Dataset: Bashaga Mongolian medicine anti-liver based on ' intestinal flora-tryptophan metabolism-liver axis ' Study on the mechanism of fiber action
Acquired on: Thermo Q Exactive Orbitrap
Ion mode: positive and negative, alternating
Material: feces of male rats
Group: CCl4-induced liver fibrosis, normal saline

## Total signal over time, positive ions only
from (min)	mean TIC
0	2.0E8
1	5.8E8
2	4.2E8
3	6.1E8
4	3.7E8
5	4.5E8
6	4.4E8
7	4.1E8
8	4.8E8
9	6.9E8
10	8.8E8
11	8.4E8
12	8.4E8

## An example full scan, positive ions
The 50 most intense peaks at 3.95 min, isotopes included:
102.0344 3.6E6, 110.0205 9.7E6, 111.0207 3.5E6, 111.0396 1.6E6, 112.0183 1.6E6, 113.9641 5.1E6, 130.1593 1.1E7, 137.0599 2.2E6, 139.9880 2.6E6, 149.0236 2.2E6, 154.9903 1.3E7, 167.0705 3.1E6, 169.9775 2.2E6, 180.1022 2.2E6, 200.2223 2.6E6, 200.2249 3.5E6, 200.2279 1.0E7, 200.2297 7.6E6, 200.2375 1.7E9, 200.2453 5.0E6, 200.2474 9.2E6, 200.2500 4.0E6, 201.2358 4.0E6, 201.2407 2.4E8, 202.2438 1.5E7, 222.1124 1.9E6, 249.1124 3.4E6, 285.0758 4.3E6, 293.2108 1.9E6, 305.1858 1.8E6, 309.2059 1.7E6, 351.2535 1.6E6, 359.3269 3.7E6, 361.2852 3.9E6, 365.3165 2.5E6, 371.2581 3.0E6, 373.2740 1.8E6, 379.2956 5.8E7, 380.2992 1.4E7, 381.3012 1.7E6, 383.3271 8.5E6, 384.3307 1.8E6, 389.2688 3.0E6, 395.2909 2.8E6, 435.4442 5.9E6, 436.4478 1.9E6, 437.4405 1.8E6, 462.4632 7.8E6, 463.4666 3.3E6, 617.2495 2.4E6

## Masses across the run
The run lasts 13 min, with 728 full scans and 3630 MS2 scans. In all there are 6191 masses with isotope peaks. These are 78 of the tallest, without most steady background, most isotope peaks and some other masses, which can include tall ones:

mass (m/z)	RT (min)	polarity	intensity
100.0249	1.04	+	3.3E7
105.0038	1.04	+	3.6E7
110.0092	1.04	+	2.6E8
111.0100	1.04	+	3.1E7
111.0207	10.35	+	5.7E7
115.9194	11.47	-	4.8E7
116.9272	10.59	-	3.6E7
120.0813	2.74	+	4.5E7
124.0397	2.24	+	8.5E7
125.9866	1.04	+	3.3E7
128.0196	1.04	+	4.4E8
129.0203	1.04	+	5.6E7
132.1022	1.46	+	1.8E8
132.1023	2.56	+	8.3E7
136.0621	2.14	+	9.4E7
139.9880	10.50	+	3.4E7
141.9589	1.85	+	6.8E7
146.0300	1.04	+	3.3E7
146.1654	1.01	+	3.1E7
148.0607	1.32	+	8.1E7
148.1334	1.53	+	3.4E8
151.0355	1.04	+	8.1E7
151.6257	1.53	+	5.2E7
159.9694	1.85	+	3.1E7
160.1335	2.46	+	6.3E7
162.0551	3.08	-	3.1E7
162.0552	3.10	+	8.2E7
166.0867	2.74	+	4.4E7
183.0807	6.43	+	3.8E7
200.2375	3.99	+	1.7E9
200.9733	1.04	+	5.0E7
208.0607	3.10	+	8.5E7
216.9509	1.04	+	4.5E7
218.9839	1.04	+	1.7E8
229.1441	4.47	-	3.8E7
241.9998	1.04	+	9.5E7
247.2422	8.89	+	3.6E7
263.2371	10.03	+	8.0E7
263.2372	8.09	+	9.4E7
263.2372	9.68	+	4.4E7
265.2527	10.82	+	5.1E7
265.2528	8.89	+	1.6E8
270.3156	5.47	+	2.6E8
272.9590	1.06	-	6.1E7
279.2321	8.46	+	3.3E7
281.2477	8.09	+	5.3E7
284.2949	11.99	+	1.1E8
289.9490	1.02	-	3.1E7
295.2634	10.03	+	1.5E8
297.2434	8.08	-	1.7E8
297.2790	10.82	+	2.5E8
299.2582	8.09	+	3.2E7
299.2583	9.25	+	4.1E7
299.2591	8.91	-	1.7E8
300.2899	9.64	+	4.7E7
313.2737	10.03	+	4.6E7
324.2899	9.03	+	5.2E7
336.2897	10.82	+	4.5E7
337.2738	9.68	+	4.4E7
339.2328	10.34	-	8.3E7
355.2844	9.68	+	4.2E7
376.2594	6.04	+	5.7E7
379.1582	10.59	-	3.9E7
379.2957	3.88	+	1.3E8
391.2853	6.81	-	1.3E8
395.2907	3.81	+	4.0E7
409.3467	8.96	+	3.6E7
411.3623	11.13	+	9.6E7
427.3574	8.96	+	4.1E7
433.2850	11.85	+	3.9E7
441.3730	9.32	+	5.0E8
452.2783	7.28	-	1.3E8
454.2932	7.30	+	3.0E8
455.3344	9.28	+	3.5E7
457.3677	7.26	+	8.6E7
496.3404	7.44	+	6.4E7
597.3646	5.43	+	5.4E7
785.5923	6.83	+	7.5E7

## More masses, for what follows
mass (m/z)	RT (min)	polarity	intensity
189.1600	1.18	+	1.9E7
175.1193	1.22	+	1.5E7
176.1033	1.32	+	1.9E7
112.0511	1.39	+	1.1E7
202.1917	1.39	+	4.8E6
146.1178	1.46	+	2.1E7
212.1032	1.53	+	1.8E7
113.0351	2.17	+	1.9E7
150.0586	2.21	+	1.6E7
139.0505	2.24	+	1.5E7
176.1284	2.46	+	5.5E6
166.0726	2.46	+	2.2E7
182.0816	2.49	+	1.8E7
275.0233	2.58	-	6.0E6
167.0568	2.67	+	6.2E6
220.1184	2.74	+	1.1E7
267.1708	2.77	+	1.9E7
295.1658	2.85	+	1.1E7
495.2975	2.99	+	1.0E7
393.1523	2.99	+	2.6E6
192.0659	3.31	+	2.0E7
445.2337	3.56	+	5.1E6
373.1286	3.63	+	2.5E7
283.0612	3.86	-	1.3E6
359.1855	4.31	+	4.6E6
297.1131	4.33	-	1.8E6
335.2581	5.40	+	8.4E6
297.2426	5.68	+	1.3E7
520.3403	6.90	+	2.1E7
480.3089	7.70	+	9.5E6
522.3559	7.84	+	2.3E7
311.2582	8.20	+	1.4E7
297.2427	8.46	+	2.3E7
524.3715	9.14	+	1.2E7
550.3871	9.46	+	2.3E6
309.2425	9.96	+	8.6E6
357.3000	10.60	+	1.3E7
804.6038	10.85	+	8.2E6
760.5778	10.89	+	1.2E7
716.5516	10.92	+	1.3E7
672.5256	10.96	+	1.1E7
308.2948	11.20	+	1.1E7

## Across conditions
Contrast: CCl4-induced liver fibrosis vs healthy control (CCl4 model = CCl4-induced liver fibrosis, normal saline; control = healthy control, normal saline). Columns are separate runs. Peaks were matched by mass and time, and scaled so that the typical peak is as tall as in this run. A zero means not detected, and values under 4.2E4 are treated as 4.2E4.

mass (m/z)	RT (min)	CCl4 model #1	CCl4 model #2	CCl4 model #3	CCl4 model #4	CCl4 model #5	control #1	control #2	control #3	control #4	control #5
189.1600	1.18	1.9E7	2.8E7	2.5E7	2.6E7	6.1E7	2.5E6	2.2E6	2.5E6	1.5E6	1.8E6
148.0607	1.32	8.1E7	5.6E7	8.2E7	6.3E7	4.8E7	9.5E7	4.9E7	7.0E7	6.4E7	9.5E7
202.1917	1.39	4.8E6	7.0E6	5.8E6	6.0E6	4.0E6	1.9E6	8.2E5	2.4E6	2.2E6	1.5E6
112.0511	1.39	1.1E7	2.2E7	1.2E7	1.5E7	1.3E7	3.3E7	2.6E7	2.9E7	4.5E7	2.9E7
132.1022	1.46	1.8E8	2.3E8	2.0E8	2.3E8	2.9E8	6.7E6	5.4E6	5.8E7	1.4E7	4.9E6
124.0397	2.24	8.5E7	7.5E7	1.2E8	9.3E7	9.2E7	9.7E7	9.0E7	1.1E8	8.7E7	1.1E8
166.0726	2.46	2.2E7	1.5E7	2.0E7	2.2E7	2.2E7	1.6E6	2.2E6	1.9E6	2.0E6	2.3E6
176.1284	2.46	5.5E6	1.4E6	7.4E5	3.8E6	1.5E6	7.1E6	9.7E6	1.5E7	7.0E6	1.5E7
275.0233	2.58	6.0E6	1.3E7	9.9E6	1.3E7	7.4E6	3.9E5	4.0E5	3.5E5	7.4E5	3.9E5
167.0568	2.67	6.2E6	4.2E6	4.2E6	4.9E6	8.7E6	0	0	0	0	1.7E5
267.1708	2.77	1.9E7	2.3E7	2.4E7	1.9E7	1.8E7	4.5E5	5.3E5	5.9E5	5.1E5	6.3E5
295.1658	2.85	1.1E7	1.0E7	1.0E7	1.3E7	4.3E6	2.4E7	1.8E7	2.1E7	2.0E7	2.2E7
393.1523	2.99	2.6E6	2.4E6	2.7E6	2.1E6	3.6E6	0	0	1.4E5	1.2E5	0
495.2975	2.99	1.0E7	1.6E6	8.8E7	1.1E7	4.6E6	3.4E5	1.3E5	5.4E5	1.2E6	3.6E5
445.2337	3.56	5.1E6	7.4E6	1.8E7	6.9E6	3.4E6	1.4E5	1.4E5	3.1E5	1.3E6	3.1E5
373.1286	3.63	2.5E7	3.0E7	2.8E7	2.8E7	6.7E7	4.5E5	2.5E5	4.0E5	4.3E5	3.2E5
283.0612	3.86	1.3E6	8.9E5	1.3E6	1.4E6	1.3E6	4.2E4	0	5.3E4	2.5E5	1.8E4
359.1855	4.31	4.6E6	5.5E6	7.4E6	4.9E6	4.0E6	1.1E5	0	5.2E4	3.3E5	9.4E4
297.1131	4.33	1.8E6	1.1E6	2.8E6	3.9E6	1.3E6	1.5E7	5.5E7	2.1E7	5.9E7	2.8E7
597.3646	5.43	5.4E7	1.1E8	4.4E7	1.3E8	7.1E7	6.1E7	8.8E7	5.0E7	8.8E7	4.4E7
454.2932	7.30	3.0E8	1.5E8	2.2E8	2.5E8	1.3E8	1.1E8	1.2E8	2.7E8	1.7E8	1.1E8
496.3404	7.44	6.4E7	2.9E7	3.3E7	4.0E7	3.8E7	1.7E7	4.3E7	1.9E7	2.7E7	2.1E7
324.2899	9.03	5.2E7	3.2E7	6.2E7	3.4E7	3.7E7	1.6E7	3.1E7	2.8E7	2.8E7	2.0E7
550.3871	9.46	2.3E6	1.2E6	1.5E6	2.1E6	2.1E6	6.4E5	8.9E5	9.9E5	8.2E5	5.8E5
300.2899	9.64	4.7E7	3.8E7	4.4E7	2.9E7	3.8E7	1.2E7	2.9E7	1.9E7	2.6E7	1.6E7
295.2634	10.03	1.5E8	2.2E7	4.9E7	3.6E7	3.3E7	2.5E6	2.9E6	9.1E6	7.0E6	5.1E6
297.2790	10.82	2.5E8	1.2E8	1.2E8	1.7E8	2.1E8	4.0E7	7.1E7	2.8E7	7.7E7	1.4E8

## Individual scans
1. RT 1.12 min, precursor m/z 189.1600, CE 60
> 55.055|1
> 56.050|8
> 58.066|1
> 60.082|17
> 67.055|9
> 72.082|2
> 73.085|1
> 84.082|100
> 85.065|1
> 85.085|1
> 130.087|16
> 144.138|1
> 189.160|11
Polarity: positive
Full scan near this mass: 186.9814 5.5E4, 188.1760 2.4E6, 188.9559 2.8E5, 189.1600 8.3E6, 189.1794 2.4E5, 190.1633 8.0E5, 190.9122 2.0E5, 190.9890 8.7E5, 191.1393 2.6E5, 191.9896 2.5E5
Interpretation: [M+H]+, C9H20N2O2, C[N+](C)(C)CCCCC(N)C(=O)[O-], Nepsilon,nepsilon,nepsilon-trimethyllysine [level 2]. Belongs to Organic acids and derivatives > Carboxylic acids and derivatives.
Annotated peaks:
  56.050 = C3H6N+
  60.082 = C3H10N+ protonated trimethylamine
  67.055 = C5H7+
  84.082 = C5H10N+
  85.065 = C5H9O+
  130.087 = C6H12NO2+ loss of C3H9N
  144.138 = C8H18NO+ loss of CH3NO
  189.160 = C9H21N2O2+ precursor

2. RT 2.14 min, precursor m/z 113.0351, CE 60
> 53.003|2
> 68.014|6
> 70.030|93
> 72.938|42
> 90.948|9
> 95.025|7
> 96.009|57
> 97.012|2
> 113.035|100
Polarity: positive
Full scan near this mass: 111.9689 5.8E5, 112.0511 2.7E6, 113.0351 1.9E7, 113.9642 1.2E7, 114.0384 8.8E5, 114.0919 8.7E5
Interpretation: [M+H]+ of C4H4N2O2, probably Uracil, O=c1cc[nH]c(=O)[nH]1. (p = 0.77).
Candidates for C4H4N2O2 [M+H]+, with the chance of each:
  0.77 Uracil, O=c1cc[nH]c(=O)[nH]1
  0.23 none of these
Annotated peaks:
  68.014 = C3H2NO+ loss of CH3NO
  70.030 = C3H4NO+ loss of HNCO
  95.025 = C4H3N2O+ loss of H2O
  96.009 = C4H2NO2+ loss of NH3
  113.035 = C4H5N2O2+ precursor

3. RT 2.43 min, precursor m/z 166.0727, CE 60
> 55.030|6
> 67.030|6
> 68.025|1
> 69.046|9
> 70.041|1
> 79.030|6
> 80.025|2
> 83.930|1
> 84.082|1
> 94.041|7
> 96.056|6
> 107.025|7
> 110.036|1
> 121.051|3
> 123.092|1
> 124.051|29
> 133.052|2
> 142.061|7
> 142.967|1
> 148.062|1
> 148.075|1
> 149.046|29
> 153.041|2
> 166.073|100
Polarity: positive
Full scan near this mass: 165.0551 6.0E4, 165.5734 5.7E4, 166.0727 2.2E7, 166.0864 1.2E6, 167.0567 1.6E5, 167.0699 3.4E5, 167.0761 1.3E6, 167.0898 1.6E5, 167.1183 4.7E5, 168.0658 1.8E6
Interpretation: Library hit: 7-MeG; C6H7N5O; [M+H]+; n1(C)cnc2[nH]c(=N)nc(O)c21. Compound class: Imidazopyrimidines.
Annotated peaks:
  55.030 = C2H3N2+
  67.030 = C3H3N2+ loss of C3H5N3O
  69.046 = C3H5N2+ loss of C3H3N3O
  79.030 = C4H3N2+ loss of C2H5N3O
  94.041 = C4H4N3+ loss of C2H4N2O
  96.056 = C4H6N3+ loss of C2H2N2O
  107.025 = C5H3N2O+ loss of CH5N3
  121.051 = C5H5N4+ loss of CH3NO
  124.051 = C5H6N3O+ loss of CH2N2
  149.046 = C6H5N4O+ loss of NH3
  166.073 = C6H8N5O+ precursor

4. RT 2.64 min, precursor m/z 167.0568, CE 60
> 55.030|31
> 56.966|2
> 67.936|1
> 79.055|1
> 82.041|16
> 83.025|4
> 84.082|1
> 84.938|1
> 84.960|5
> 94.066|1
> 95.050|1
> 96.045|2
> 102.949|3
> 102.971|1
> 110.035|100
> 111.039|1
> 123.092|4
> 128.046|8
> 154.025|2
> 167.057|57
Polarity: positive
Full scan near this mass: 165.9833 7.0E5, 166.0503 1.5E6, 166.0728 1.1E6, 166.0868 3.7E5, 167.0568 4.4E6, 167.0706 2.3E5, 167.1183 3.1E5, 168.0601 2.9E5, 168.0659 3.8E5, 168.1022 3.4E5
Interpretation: Tentatively 1-Methylxanthine, Cn1c(=O)[nH]c2nc[nH]c2c1=O (C6H6N4O2, [M+H]+). (p = 0.67). Likely class: Imidazopyrimidines.
Candidates for C6H6N4O2 [M+H]+, with the chance of each:
  0.67 1-Methylxanthine, Cn1c(=O)[nH]c2nc[nH]c2c1=O
  0.33 none of these
Annotated peaks:
  55.030 = C2H3N2+
  82.041 = C3H4N3+ loss of C3H3NO2
  110.035 = C4H4N3O+ loss of C2H3NO
  128.046 = C4H6N3O2+ loss of C2HN
  167.057 = C6H7N4O2+ precursor

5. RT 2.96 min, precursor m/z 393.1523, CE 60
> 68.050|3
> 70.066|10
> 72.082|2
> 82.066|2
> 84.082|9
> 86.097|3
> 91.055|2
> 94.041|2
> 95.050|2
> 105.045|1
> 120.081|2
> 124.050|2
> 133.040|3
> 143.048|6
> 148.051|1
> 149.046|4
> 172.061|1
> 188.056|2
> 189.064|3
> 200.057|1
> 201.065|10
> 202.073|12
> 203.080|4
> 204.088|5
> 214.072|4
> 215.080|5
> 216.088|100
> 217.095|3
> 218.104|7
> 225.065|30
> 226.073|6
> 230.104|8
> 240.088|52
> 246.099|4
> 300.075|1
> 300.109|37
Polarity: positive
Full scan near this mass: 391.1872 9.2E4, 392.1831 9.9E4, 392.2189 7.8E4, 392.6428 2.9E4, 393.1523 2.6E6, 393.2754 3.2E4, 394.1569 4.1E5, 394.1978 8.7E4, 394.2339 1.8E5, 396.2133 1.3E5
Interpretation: Tentatively COC(=O)NC(C(=O)OC)C(O)Cc1c(C)nc2n(C)c3nc[nH]c3c(=O)n12 (C16H20N6O6, [M+H]+). (p = 0.64). Likely class: Carboxylic acids and derivatives.
Candidates for C16H20N6O6 [M+H]+, with the chance of each:
  0.64 COC(=O)NC(C(=O)OC)C(O)Cc1c(C)nc2n(C)c3nc[nH]c3c(=O)n12
  0.36 none of these
Annotated peaks:
  70.066 = C4H8N+
  84.082 = C5H10N+
  204.088 = C8H14NO5+
  214.072 = C9H12NO5+
  240.088 = C11H14NO5+

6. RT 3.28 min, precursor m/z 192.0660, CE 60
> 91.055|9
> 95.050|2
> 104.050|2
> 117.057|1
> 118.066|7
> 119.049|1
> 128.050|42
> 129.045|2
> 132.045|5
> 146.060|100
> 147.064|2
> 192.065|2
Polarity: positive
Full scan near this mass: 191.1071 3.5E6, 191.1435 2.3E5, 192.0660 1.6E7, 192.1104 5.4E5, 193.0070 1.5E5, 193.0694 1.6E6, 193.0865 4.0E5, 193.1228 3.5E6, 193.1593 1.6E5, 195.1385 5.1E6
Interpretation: (2-oxo-2,3-dihydro-1H-indol-3-yl)acetic acid, C10H9NO3, [M+H]+, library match (level 2). SMILES O=C(O)CC1C(=O)Nc2ccccc21 Could also be 2-oxo-1,2,3,4-tetrahydroquinoline-4-carboxylic acid (O=C1CC(C(=O)O)c2ccccc2N1). (Indoles and derivatives).
Annotated peaks:
  91.055 = C7H7+
  95.050 = C6H7O+ loss of C4H3NO2
  104.050 = C7H6N+ loss of C3H4O3
  118.066 = C8H8N+ loss of C2H2O3
  119.049 = C8H7O+ loss of C2H3NO2
  128.050 = C9H6N+ loss of CH2O2 + H2O
  132.045 = C8H6NO+ loss of C2H4O2
  146.060 = C9H8NO+ loss of CH2O2
  192.065 = C10H10NO3+ precursor

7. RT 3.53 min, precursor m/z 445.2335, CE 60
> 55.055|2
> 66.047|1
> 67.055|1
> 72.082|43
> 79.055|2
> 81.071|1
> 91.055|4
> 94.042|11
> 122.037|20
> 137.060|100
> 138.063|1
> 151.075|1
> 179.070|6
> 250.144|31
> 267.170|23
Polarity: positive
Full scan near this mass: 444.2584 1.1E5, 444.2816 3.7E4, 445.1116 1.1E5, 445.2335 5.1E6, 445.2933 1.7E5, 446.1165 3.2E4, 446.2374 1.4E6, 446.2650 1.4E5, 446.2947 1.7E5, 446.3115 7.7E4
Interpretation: Tentatively JBIR-94, COc1cc(CCC(=O)NCCCCNC(=O)CCc2ccc(O)c(OC)c2)ccc1O (C24H32N2O6, [M+H]+). (p = 0.66). Likely class: Phenols.
Candidates for C24H32N2O6 [M+H]+, with the chance of each:
  0.66 JBIR-94, COc1cc(CCC(=O)NCCCCNC(=O)CCc2ccc(O)c(OC)c2)ccc1O
  0.34 none of these
Annotated peaks:
  72.082 = C4H10N+
  94.042 = C6H6O+•
  122.037 = C7H6O2+•
  137.060 = C8H9O2+
  179.070 = C10H11O3+

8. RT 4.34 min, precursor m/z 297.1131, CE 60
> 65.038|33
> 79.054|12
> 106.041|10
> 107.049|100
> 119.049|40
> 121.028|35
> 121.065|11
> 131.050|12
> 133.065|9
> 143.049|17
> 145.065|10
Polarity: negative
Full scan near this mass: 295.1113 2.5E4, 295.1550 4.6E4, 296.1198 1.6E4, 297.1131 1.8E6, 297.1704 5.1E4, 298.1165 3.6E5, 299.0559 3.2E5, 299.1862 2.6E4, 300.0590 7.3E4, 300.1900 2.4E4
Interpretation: Tentatively Enterolactone, O=C1OCC(Cc2cccc(O)c2)C1Cc1cccc(O)c1 (C18H18O4, [M-H]-).

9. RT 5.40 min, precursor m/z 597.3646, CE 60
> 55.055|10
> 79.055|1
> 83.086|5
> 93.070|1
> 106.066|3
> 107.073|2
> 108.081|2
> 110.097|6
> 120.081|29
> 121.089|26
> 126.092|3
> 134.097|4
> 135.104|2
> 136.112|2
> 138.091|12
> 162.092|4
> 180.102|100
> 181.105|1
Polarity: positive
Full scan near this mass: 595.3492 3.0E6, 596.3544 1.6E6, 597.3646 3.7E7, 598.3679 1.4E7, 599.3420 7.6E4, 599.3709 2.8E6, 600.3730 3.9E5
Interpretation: [M+H]+ of C33H48N4O6, probably Stercobilinogen, CCC1C(=O)NC(Cc2[nH]c(Cc3[nH]c(CC4NC(=O)C(C)C4CC)c(C)c3CCC(=O)O)c(CCC(=O)O)c2C)C1C. This ion alone may not settle the call. (p = 0.72).
Annotated peaks:
  55.055 = C4H7+
  83.086 = C6H11+
  110.097 = C7H12N+
  120.081 = C8H10N+
  121.089 = C8H11N+•
  138.091 = C8H12NO+
  180.102 = C10H14NO2+

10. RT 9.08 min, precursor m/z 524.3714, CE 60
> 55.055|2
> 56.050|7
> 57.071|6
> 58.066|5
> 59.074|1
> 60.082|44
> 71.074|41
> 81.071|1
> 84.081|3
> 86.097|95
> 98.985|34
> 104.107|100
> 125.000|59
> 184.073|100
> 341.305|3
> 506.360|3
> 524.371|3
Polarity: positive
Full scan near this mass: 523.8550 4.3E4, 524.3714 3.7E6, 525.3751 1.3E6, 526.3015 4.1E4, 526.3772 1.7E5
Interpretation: Fragments are those of a lysophosphatidylcholine. Mass fits LPC 18:0, C26H54NO7P, as [M+H]+. The spectrum gives chain length, not branching or attachment site.
Annotated peaks:
  56.050 = C3H6N+
  57.071 = C4H9+
  58.066 = C3H8N+
  60.082 = C3H10N+
  86.097 = C5H12N+
  98.985 = H4O4P+
  104.107 = C5H14NO+
  125.000 = C2H6O4P+
  184.073 = C5H15NO4P+
  524.371 = C26H55NO7P+ precursor

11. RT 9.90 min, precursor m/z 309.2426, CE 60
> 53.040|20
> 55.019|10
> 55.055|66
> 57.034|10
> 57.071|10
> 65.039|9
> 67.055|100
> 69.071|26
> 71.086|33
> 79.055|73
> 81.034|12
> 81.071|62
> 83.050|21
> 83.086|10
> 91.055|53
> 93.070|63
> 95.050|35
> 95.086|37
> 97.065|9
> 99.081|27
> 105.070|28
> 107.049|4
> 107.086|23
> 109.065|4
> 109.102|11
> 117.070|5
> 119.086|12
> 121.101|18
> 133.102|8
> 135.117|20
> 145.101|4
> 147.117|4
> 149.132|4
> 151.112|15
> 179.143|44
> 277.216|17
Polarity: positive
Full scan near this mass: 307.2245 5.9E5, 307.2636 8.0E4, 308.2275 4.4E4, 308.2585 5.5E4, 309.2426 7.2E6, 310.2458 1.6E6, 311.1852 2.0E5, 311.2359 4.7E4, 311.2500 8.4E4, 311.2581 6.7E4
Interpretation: A weak lead: FA 18:3;O methyl ester, C19H32O3, [M+H]+. (p = 0.62).
Annotated peaks:
  53.040 = C4H5+
  55.019 = C3H3O+
  55.055 = C4H7+
  57.034 = C3H5O+
  57.071 = C4H9+
  65.039 = C5H5+
  67.055 = C5H7+
  69.071 = C5H9+
  71.086 = C5H11+
  79.055 = C6H7+
  81.034 = C5H5O+
  81.071 = C6H9+
  83.050 = C5H7O+
  83.086 = C6H11+
  91.055 = C7H7+
  93.070 = C7H9+
  95.050 = C6H7O+
  95.086 = C7H11+
  97.065 = C6H9O+
  99.081 = C6H11O+
  105.070 = C8H9+
  107.049 = C7H7O+
  107.086 = C8H11+
  109.102 = C8H13+
  117.070 = C9H9+
  119.086 = C9H11+
  121.101 = C9H13+
  133.102 = C10H13+
  135.117 = C10H15+
  147.117 = C11H15+
  151.112 = C10H15O+

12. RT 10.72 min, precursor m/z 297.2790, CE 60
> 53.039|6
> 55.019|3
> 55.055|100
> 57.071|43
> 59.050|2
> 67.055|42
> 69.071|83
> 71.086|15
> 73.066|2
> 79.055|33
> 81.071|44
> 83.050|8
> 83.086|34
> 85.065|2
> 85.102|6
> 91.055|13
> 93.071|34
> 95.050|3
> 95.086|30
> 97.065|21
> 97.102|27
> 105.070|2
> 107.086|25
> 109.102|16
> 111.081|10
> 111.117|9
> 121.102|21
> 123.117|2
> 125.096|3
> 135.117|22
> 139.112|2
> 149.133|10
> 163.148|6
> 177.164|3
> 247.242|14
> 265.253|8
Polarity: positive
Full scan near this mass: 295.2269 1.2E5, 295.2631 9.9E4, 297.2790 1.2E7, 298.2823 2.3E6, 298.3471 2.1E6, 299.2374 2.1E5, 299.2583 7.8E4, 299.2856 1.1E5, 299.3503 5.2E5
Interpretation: A weak lead: FA 18:1 methyl ester, C19H36O2, [M+H]+. (p = 0.64).
Annotated peaks:
  53.039 = C4H5+
  55.055 = C4H7+
  57.071 = C4H9+
  67.055 = C5H7+
  69.071 = C5H9+
  71.086 = C5H11+
  79.055 = C6H7+
  81.071 = C6H9+
  83.050 = C5H7O+
  83.086 = C6H11+
  85.102 = C6H13+
  91.055 = C7H7+
  93.071 = C7H9+
  95.086 = C7H11+
  97.065 = C6H9O+
  97.102 = C7H13+
  107.086 = C8H11+
  109.102 = C8H13+
  111.081 = C7H11O+
  111.117 = C8H15+
  121.102 = C9H13+
  135.117 = C10H15+
  149.133 = C11H17+
  163.148 = C12H19+

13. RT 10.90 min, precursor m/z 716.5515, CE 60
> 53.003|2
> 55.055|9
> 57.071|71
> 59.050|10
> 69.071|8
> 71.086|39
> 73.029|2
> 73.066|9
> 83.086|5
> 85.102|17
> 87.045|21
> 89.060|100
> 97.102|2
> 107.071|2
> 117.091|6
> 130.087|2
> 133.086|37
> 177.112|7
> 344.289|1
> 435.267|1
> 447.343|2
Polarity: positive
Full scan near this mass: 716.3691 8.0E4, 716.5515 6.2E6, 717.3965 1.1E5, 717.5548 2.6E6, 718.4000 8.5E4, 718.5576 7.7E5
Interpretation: [M+NH4]+ of C36H74O12; a weak lead is CCCCCCCCCCCCCCOCCOCCOCCOCCOCCOCCOCCOCCOCCOCCOCCO or something close to it. (p = 0.56). Likely class: Organooxygen compounds.
Annotated peaks:
  55.055 = C4H7+
  57.071 = C4H9+
  59.050 = C3H7O+
  69.071 = C5H9+
  71.086 = C5H11+
  73.066 = C4H9O+
  83.086 = C6H11+
  85.102 = C6H13+
  87.045 = C4H7O2+
  89.060 = C4H9O2+
  117.091 = C6H13O2+
  133.086 = C6H13O3+
  177.112 = C8H17O4+

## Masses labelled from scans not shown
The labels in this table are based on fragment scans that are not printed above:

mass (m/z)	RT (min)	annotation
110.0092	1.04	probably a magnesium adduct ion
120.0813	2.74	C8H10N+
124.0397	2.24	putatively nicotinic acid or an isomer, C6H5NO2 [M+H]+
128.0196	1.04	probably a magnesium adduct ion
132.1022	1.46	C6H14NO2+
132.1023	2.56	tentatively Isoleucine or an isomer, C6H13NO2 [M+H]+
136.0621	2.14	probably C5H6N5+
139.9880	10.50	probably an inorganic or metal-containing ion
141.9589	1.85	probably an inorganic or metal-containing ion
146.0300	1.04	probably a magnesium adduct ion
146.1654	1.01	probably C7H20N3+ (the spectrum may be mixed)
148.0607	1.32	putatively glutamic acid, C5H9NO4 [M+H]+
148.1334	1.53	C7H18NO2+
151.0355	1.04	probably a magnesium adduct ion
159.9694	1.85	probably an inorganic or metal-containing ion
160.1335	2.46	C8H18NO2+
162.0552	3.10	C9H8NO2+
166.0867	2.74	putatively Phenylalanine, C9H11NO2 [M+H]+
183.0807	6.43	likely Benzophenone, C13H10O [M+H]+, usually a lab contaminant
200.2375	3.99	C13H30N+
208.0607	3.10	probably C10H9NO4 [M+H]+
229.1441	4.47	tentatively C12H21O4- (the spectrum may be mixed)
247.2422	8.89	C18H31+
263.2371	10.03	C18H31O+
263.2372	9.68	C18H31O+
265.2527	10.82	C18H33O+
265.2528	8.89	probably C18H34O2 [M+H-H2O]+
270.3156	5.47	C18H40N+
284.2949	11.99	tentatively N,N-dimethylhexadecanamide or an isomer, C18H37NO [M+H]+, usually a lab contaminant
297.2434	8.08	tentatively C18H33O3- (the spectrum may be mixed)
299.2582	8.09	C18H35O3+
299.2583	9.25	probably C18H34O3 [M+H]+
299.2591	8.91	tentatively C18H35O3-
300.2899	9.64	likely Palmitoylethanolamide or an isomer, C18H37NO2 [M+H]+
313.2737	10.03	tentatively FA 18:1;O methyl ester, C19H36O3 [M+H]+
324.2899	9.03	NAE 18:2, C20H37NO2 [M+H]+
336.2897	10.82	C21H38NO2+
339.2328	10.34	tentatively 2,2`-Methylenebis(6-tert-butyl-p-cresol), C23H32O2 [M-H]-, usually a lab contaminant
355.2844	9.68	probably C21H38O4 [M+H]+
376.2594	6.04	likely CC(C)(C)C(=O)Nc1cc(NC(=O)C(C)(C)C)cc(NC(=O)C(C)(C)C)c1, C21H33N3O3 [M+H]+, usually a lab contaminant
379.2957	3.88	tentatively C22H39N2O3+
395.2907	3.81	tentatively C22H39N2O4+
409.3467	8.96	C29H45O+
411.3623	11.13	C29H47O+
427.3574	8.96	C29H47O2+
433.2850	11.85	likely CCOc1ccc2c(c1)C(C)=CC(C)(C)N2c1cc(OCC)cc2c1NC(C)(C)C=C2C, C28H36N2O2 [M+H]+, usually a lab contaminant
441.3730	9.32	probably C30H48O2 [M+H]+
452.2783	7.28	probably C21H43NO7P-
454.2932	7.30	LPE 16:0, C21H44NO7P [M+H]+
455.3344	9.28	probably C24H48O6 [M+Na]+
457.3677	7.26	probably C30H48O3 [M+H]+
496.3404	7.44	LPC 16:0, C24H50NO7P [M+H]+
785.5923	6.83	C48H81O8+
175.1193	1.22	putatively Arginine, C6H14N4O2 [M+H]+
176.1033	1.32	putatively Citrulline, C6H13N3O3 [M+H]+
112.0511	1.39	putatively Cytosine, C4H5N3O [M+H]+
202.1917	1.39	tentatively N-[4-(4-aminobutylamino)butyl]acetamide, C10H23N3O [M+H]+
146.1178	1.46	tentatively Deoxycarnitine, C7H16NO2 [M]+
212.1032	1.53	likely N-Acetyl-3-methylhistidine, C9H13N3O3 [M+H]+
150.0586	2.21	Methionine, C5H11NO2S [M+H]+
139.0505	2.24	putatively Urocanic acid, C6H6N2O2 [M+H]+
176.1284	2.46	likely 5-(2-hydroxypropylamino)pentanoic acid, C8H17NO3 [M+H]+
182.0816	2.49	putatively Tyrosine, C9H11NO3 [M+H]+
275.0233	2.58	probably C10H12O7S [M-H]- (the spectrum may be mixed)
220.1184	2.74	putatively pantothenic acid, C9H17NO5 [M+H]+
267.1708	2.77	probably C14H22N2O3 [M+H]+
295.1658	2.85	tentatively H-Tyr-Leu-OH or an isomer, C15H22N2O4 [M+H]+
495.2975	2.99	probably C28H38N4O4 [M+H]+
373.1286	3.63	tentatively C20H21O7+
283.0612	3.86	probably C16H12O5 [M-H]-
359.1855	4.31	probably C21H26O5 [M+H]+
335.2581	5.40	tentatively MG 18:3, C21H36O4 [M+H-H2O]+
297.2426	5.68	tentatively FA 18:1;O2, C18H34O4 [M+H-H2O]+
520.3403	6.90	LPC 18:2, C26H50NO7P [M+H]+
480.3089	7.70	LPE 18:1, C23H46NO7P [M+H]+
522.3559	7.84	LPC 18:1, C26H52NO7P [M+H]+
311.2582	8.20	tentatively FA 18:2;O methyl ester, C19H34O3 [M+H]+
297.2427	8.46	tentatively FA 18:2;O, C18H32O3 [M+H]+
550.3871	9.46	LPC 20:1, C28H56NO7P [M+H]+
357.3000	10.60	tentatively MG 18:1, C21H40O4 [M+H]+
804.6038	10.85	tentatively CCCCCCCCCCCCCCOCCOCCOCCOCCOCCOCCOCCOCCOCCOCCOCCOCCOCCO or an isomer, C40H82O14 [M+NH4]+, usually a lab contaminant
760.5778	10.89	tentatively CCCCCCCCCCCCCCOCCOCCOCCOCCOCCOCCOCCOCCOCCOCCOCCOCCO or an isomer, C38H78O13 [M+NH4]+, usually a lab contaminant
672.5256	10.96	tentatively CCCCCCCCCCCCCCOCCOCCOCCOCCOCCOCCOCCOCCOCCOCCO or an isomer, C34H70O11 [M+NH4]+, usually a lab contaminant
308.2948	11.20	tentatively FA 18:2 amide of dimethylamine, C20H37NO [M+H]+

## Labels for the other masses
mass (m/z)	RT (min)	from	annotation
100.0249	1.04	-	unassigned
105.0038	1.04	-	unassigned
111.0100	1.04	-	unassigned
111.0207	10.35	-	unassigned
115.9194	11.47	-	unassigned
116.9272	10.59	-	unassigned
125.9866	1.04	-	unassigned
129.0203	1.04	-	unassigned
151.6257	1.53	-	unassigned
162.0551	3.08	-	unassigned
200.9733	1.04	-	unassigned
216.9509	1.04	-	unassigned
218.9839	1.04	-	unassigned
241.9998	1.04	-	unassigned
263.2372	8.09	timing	probably [M+H-2H2O]+ of the molecule that gives 299.2582 (C18H34O3)
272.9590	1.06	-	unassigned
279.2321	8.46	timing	probably [M+H-H2O]+ of the molecule that gives 297.2427 (tentatively FA 18:2;O)
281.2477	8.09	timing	probably [M+H-H2O]+ of the molecule that gives 299.2582 (C18H34O3)
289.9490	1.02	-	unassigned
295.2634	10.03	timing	probably [M+H-H2O]+ of the molecule that gives 313.2737 (tentatively FA 18:1;O methyl ester)
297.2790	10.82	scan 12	tentatively FA 18:1 methyl ester, C19H36O2 [M+H]+
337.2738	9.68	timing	probably [M+H-H2O]+ of the molecule that gives 355.2844 (C21H38O4)
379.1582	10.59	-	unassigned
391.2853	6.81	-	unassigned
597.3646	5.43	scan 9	likely Stercobilinogen, C33H48N4O6 [M+H]+
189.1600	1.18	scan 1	putatively Nepsilon,nepsilon,nepsilon-trimethyllysine, C9H20N2O2 [M+H]+
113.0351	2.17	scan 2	likely Uracil, C4H4N2O2 [M+H]+
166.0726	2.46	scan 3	putatively 7-MeG, C6H7N5O [M+H]+
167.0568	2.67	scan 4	tentatively 1-Methylxanthine, C6H6N4O2 [M+H]+
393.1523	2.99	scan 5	tentatively COC(=O)NC(C(=O)OC)C(O)Cc1c(C)nc2n(C)c3nc[nH]c3c(=O)n12, C16H20N6O6 [M+H]+
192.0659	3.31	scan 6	putatively (2-oxo-2,3-dihydro-1H-indol-3-yl)acetic acid or an isomer, C10H9NO3 [M+H]+
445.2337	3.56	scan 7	tentatively JBIR-94, C24H32N2O6 [M+H]+
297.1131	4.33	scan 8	tentatively Enterolactone, C18H18O4 [M-H]-
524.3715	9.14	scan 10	LPC 18:0, C26H54NO7P [M+H]+
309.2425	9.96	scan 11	tentatively FA 18:3;O methyl ester, C19H32O3 [M+H]+
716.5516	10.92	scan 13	tentatively CCCCCCCCCCCCCCOCCOCCOCCOCCOCCOCCOCCOCCOCCOCCOCCO or an isomer, C36H74O12 [M+NH4]+, usually a lab contaminant

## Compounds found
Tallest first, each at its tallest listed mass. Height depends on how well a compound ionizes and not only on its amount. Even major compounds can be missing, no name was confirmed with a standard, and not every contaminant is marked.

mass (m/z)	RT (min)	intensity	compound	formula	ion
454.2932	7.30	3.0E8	LPE 16:0	C21H44NO7P	[M+H]+
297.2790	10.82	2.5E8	tentatively FA 18:1 methyl ester	C19H36O2	[M+H]+
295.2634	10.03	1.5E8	tentatively FA 18:1;O methyl ester	C19H36O3	probably [M+H-H2O]+
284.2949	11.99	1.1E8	tentatively N,N-dimethylhexadecanamide or an isomer, usually a lab contaminant	C18H37NO	[M+H]+
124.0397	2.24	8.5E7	putatively nicotinic acid or an isomer	C6H5NO2	[M+H]+
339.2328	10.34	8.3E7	tentatively 2,2`-Methylenebis(6-tert-butyl-p-cresol), usually a lab contaminant	C23H32O2	[M-H]-
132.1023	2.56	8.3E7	tentatively Isoleucine or an isomer	C6H13NO2	[M+H]+
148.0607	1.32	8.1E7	putatively glutamic acid	C5H9NO4	[M+H]+
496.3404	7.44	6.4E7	LPC 16:0	C24H50NO7P	[M+H]+
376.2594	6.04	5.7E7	likely CC(C)(C)C(=O)Nc1cc(NC(=O)C(C)(C)C)cc(NC(=O)C(C)(C)C)c1, usually a lab contaminant	C21H33N3O3	[M+H]+
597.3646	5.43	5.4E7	likely Stercobilinogen	C33H48N4O6	[M+H]+
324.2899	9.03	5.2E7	NAE 18:2	C20H37NO2	[M+H]+
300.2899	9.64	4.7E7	likely Palmitoylethanolamide or an isomer	C18H37NO2	[M+H]+
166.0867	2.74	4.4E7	putatively Phenylalanine	C9H11NO2	[M+H]+
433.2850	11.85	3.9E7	likely CCOc1ccc2c(c1)C(C)=CC(C)(C)N2c1cc(OCC)cc2c1NC(C)(C)C=C2C, usually a lab contaminant	C28H36N2O2	[M+H]+
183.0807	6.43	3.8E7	likely Benzophenone, usually a lab contaminant	C13H10O	[M+H]+
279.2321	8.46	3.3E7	tentatively FA 18:2;O	C18H32O3	probably [M+H-H2O]+
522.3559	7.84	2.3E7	LPC 18:1	C26H52NO7P	[M+H]+
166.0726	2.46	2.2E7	putatively 7-MeG	C6H7N5O	[M+H]+
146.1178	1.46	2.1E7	tentatively Deoxycarnitine	C7H16NO2	[M]+
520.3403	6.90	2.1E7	LPC 18:2	C26H50NO7P	[M+H]+
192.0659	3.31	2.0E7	putatively (2-oxo-2,3-dihydro-1H-indol-3-yl)acetic acid or an isomer	C10H9NO3	[M+H]+
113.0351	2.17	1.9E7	likely Uracil	C4H4N2O2	[M+H]+
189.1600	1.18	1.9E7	putatively Nepsilon,nepsilon,nepsilon-trimethyllysine	C9H20N2O2	[M+H]+
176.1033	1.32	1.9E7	putatively Citrulline	C6H13N3O3	[M+H]+
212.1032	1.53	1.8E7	likely N-Acetyl-3-methylhistidine	C9H13N3O3	[M+H]+
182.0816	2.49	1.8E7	putatively Tyrosine	C9H11NO3	[M+H]+
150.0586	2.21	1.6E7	Methionine	C5H11NO2S	[M+H]+
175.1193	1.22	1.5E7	putatively Arginine	C6H14N4O2	[M+H]+
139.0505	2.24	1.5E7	putatively Urocanic acid	C6H6N2O2	[M+H]+
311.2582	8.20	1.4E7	tentatively FA 18:2;O methyl ester	C19H34O3	[M+H]+
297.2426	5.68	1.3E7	tentatively FA 18:1;O2	C18H34O4	[M+H-H2O]+
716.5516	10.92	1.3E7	tentatively CCCCCCCCCCCCCCOCCOCCOCCOCCOCCOCCOCCOCCOCCOCCOCCO or an isomer, usually a lab contaminant	C36H74O12	[M+NH4]+
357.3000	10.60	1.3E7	tentatively MG 18:1	C21H40O4	[M+H]+
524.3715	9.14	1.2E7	LPC 18:0	C26H54NO7P	[M+H]+
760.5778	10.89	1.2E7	tentatively CCCCCCCCCCCCCCOCCOCCOCCOCCOCCOCCOCCOCCOCCOCCOCCOCCO or an isomer, usually a lab contaminant	C38H78O13	[M+NH4]+
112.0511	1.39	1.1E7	putatively Cytosine	C4H5N3O	[M+H]+
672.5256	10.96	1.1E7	tentatively CCCCCCCCCCCCCCOCCOCCOCCOCCOCCOCCOCCOCCOCCOCCO or an isomer, usually a lab contaminant	C34H70O11	[M+NH4]+
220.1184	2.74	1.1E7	putatively pantothenic acid	C9H17NO5	[M+H]+
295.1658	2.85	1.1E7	tentatively H-Tyr-Leu-OH or an isomer	C15H22N2O4	[M+H]+
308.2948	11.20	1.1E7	tentatively FA 18:2 amide of dimethylamine	C20H37NO	[M+H]+
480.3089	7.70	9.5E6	LPE 18:1	C23H46NO7P	[M+H]+
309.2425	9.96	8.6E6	tentatively FA 18:3;O methyl ester	C19H32O3	[M+H]+
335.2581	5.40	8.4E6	tentatively MG 18:3	C21H36O4	[M+H-H2O]+
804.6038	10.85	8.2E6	tentatively CCCCCCCCCCCCCCOCCOCCOCCOCCOCCOCCOCCOCCOCCOCCOCCOCCOCCO or an isomer, usually a lab contaminant	C40H82O14	[M+NH4]+

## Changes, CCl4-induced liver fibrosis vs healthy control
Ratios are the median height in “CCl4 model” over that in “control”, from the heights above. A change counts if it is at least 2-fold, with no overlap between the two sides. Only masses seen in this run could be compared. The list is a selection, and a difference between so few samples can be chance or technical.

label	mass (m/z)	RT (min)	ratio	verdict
tentatively 1-Methylxanthine, C6H6N4O2 [M+H]+	167.0568	2.67	over 120	higher in CCl4 model
tentatively C20H21O7+	373.1286	3.63	70	higher in CCl4 model
tentatively COC(=O)NC(C(=O)OC)C(O)Cc1c(C)nc2n(C)c3nc[nH]c3c(=O)n12, C16H20N6O6 [M+H]+	393.1523	2.99	over 62	higher in CCl4 model
probably C21H26O5 [M+H]+	359.1855	4.31	52	higher in CCl4 model
probably C14H22N2O3 [M+H]+	267.1708	2.77	36	higher in CCl4 model
C6H14NO2+	132.1022	1.46	34	higher in CCl4 model
probably C16H12O5 [M-H]-	283.0612	3.86	31	higher in CCl4 model
probably C28H38N4O4 [M+H]+	495.2975	2.99	28	higher in CCl4 model
probably C10H12O7S [M-H]- (the spectrum may be mixed)	275.0233	2.58	25	higher in CCl4 model
tentatively JBIR-94, C24H32N2O6 [M+H]+	445.2337	3.56	22	higher in CCl4 model
putatively Nepsilon,nepsilon,nepsilon-trimethyllysine, C9H20N2O2 [M+H]+	189.1600	1.18	12	higher in CCl4 model
putatively 7-MeG, C6H7N5O [M+H]+	166.0726	2.46	11	higher in CCl4 model
probably [M+H-H2O]+ of the molecule that gives 313.2737 (tentatively FA 18:1;O methyl ester)	295.2634	10.03	7.1	higher in CCl4 model
tentatively N-[4-(4-aminobutylamino)butyl]acetamide, C10H23N3O [M+H]+	202.1917	1.39	3.1	higher in CCl4 model
LPC 20:1, C28H56NO7P [M+H]+	550.3871	9.46	2.6	higher in CCl4 model
tentatively FA 18:1 methyl ester, C19H36O2 [M+H]+	297.2790	10.82	2.4	no clear change
likely Palmitoylethanolamide or an isomer, C18H37NO2 [M+H]+	300.2899	9.64	2	no clear change
LPE 16:0, C21H44NO7P [M+H]+	454.2932	7.30	1.8	no clear change
LPC 16:0, C24H50NO7P [M+H]+	496.3404	7.44	1.8	no clear change
NAE 18:2, C20H37NO2 [M+H]+	324.2899	9.03	1.3	no clear change
likely Stercobilinogen, C33H48N4O6 [M+H]+	597.3646	5.43	1.2	no clear change
putatively nicotinic acid or an isomer, C6H5NO2 [M+H]+	124.0397	2.24	0.95	no clear change
putatively glutamic acid, C5H9NO4 [M+H]+	148.0607	1.32	0.9	no clear change
tentatively H-Tyr-Leu-OH or an isomer, C15H22N2O4 [M+H]+	295.1658	2.85	0.48	lower in CCl4 model
putatively Cytosine, C4H5N3O [M+H]+	112.0511	1.39	0.45	lower in CCl4 model
likely 5-(2-hydroxypropylamino)pentanoic acid, C8H17NO3 [M+H]+	176.1284	2.46	0.15	lower in CCl4 model
tentatively Enterolactone, C18H18O4 [M-H]-	297.1131	4.33	0.064	lower in CCl4 model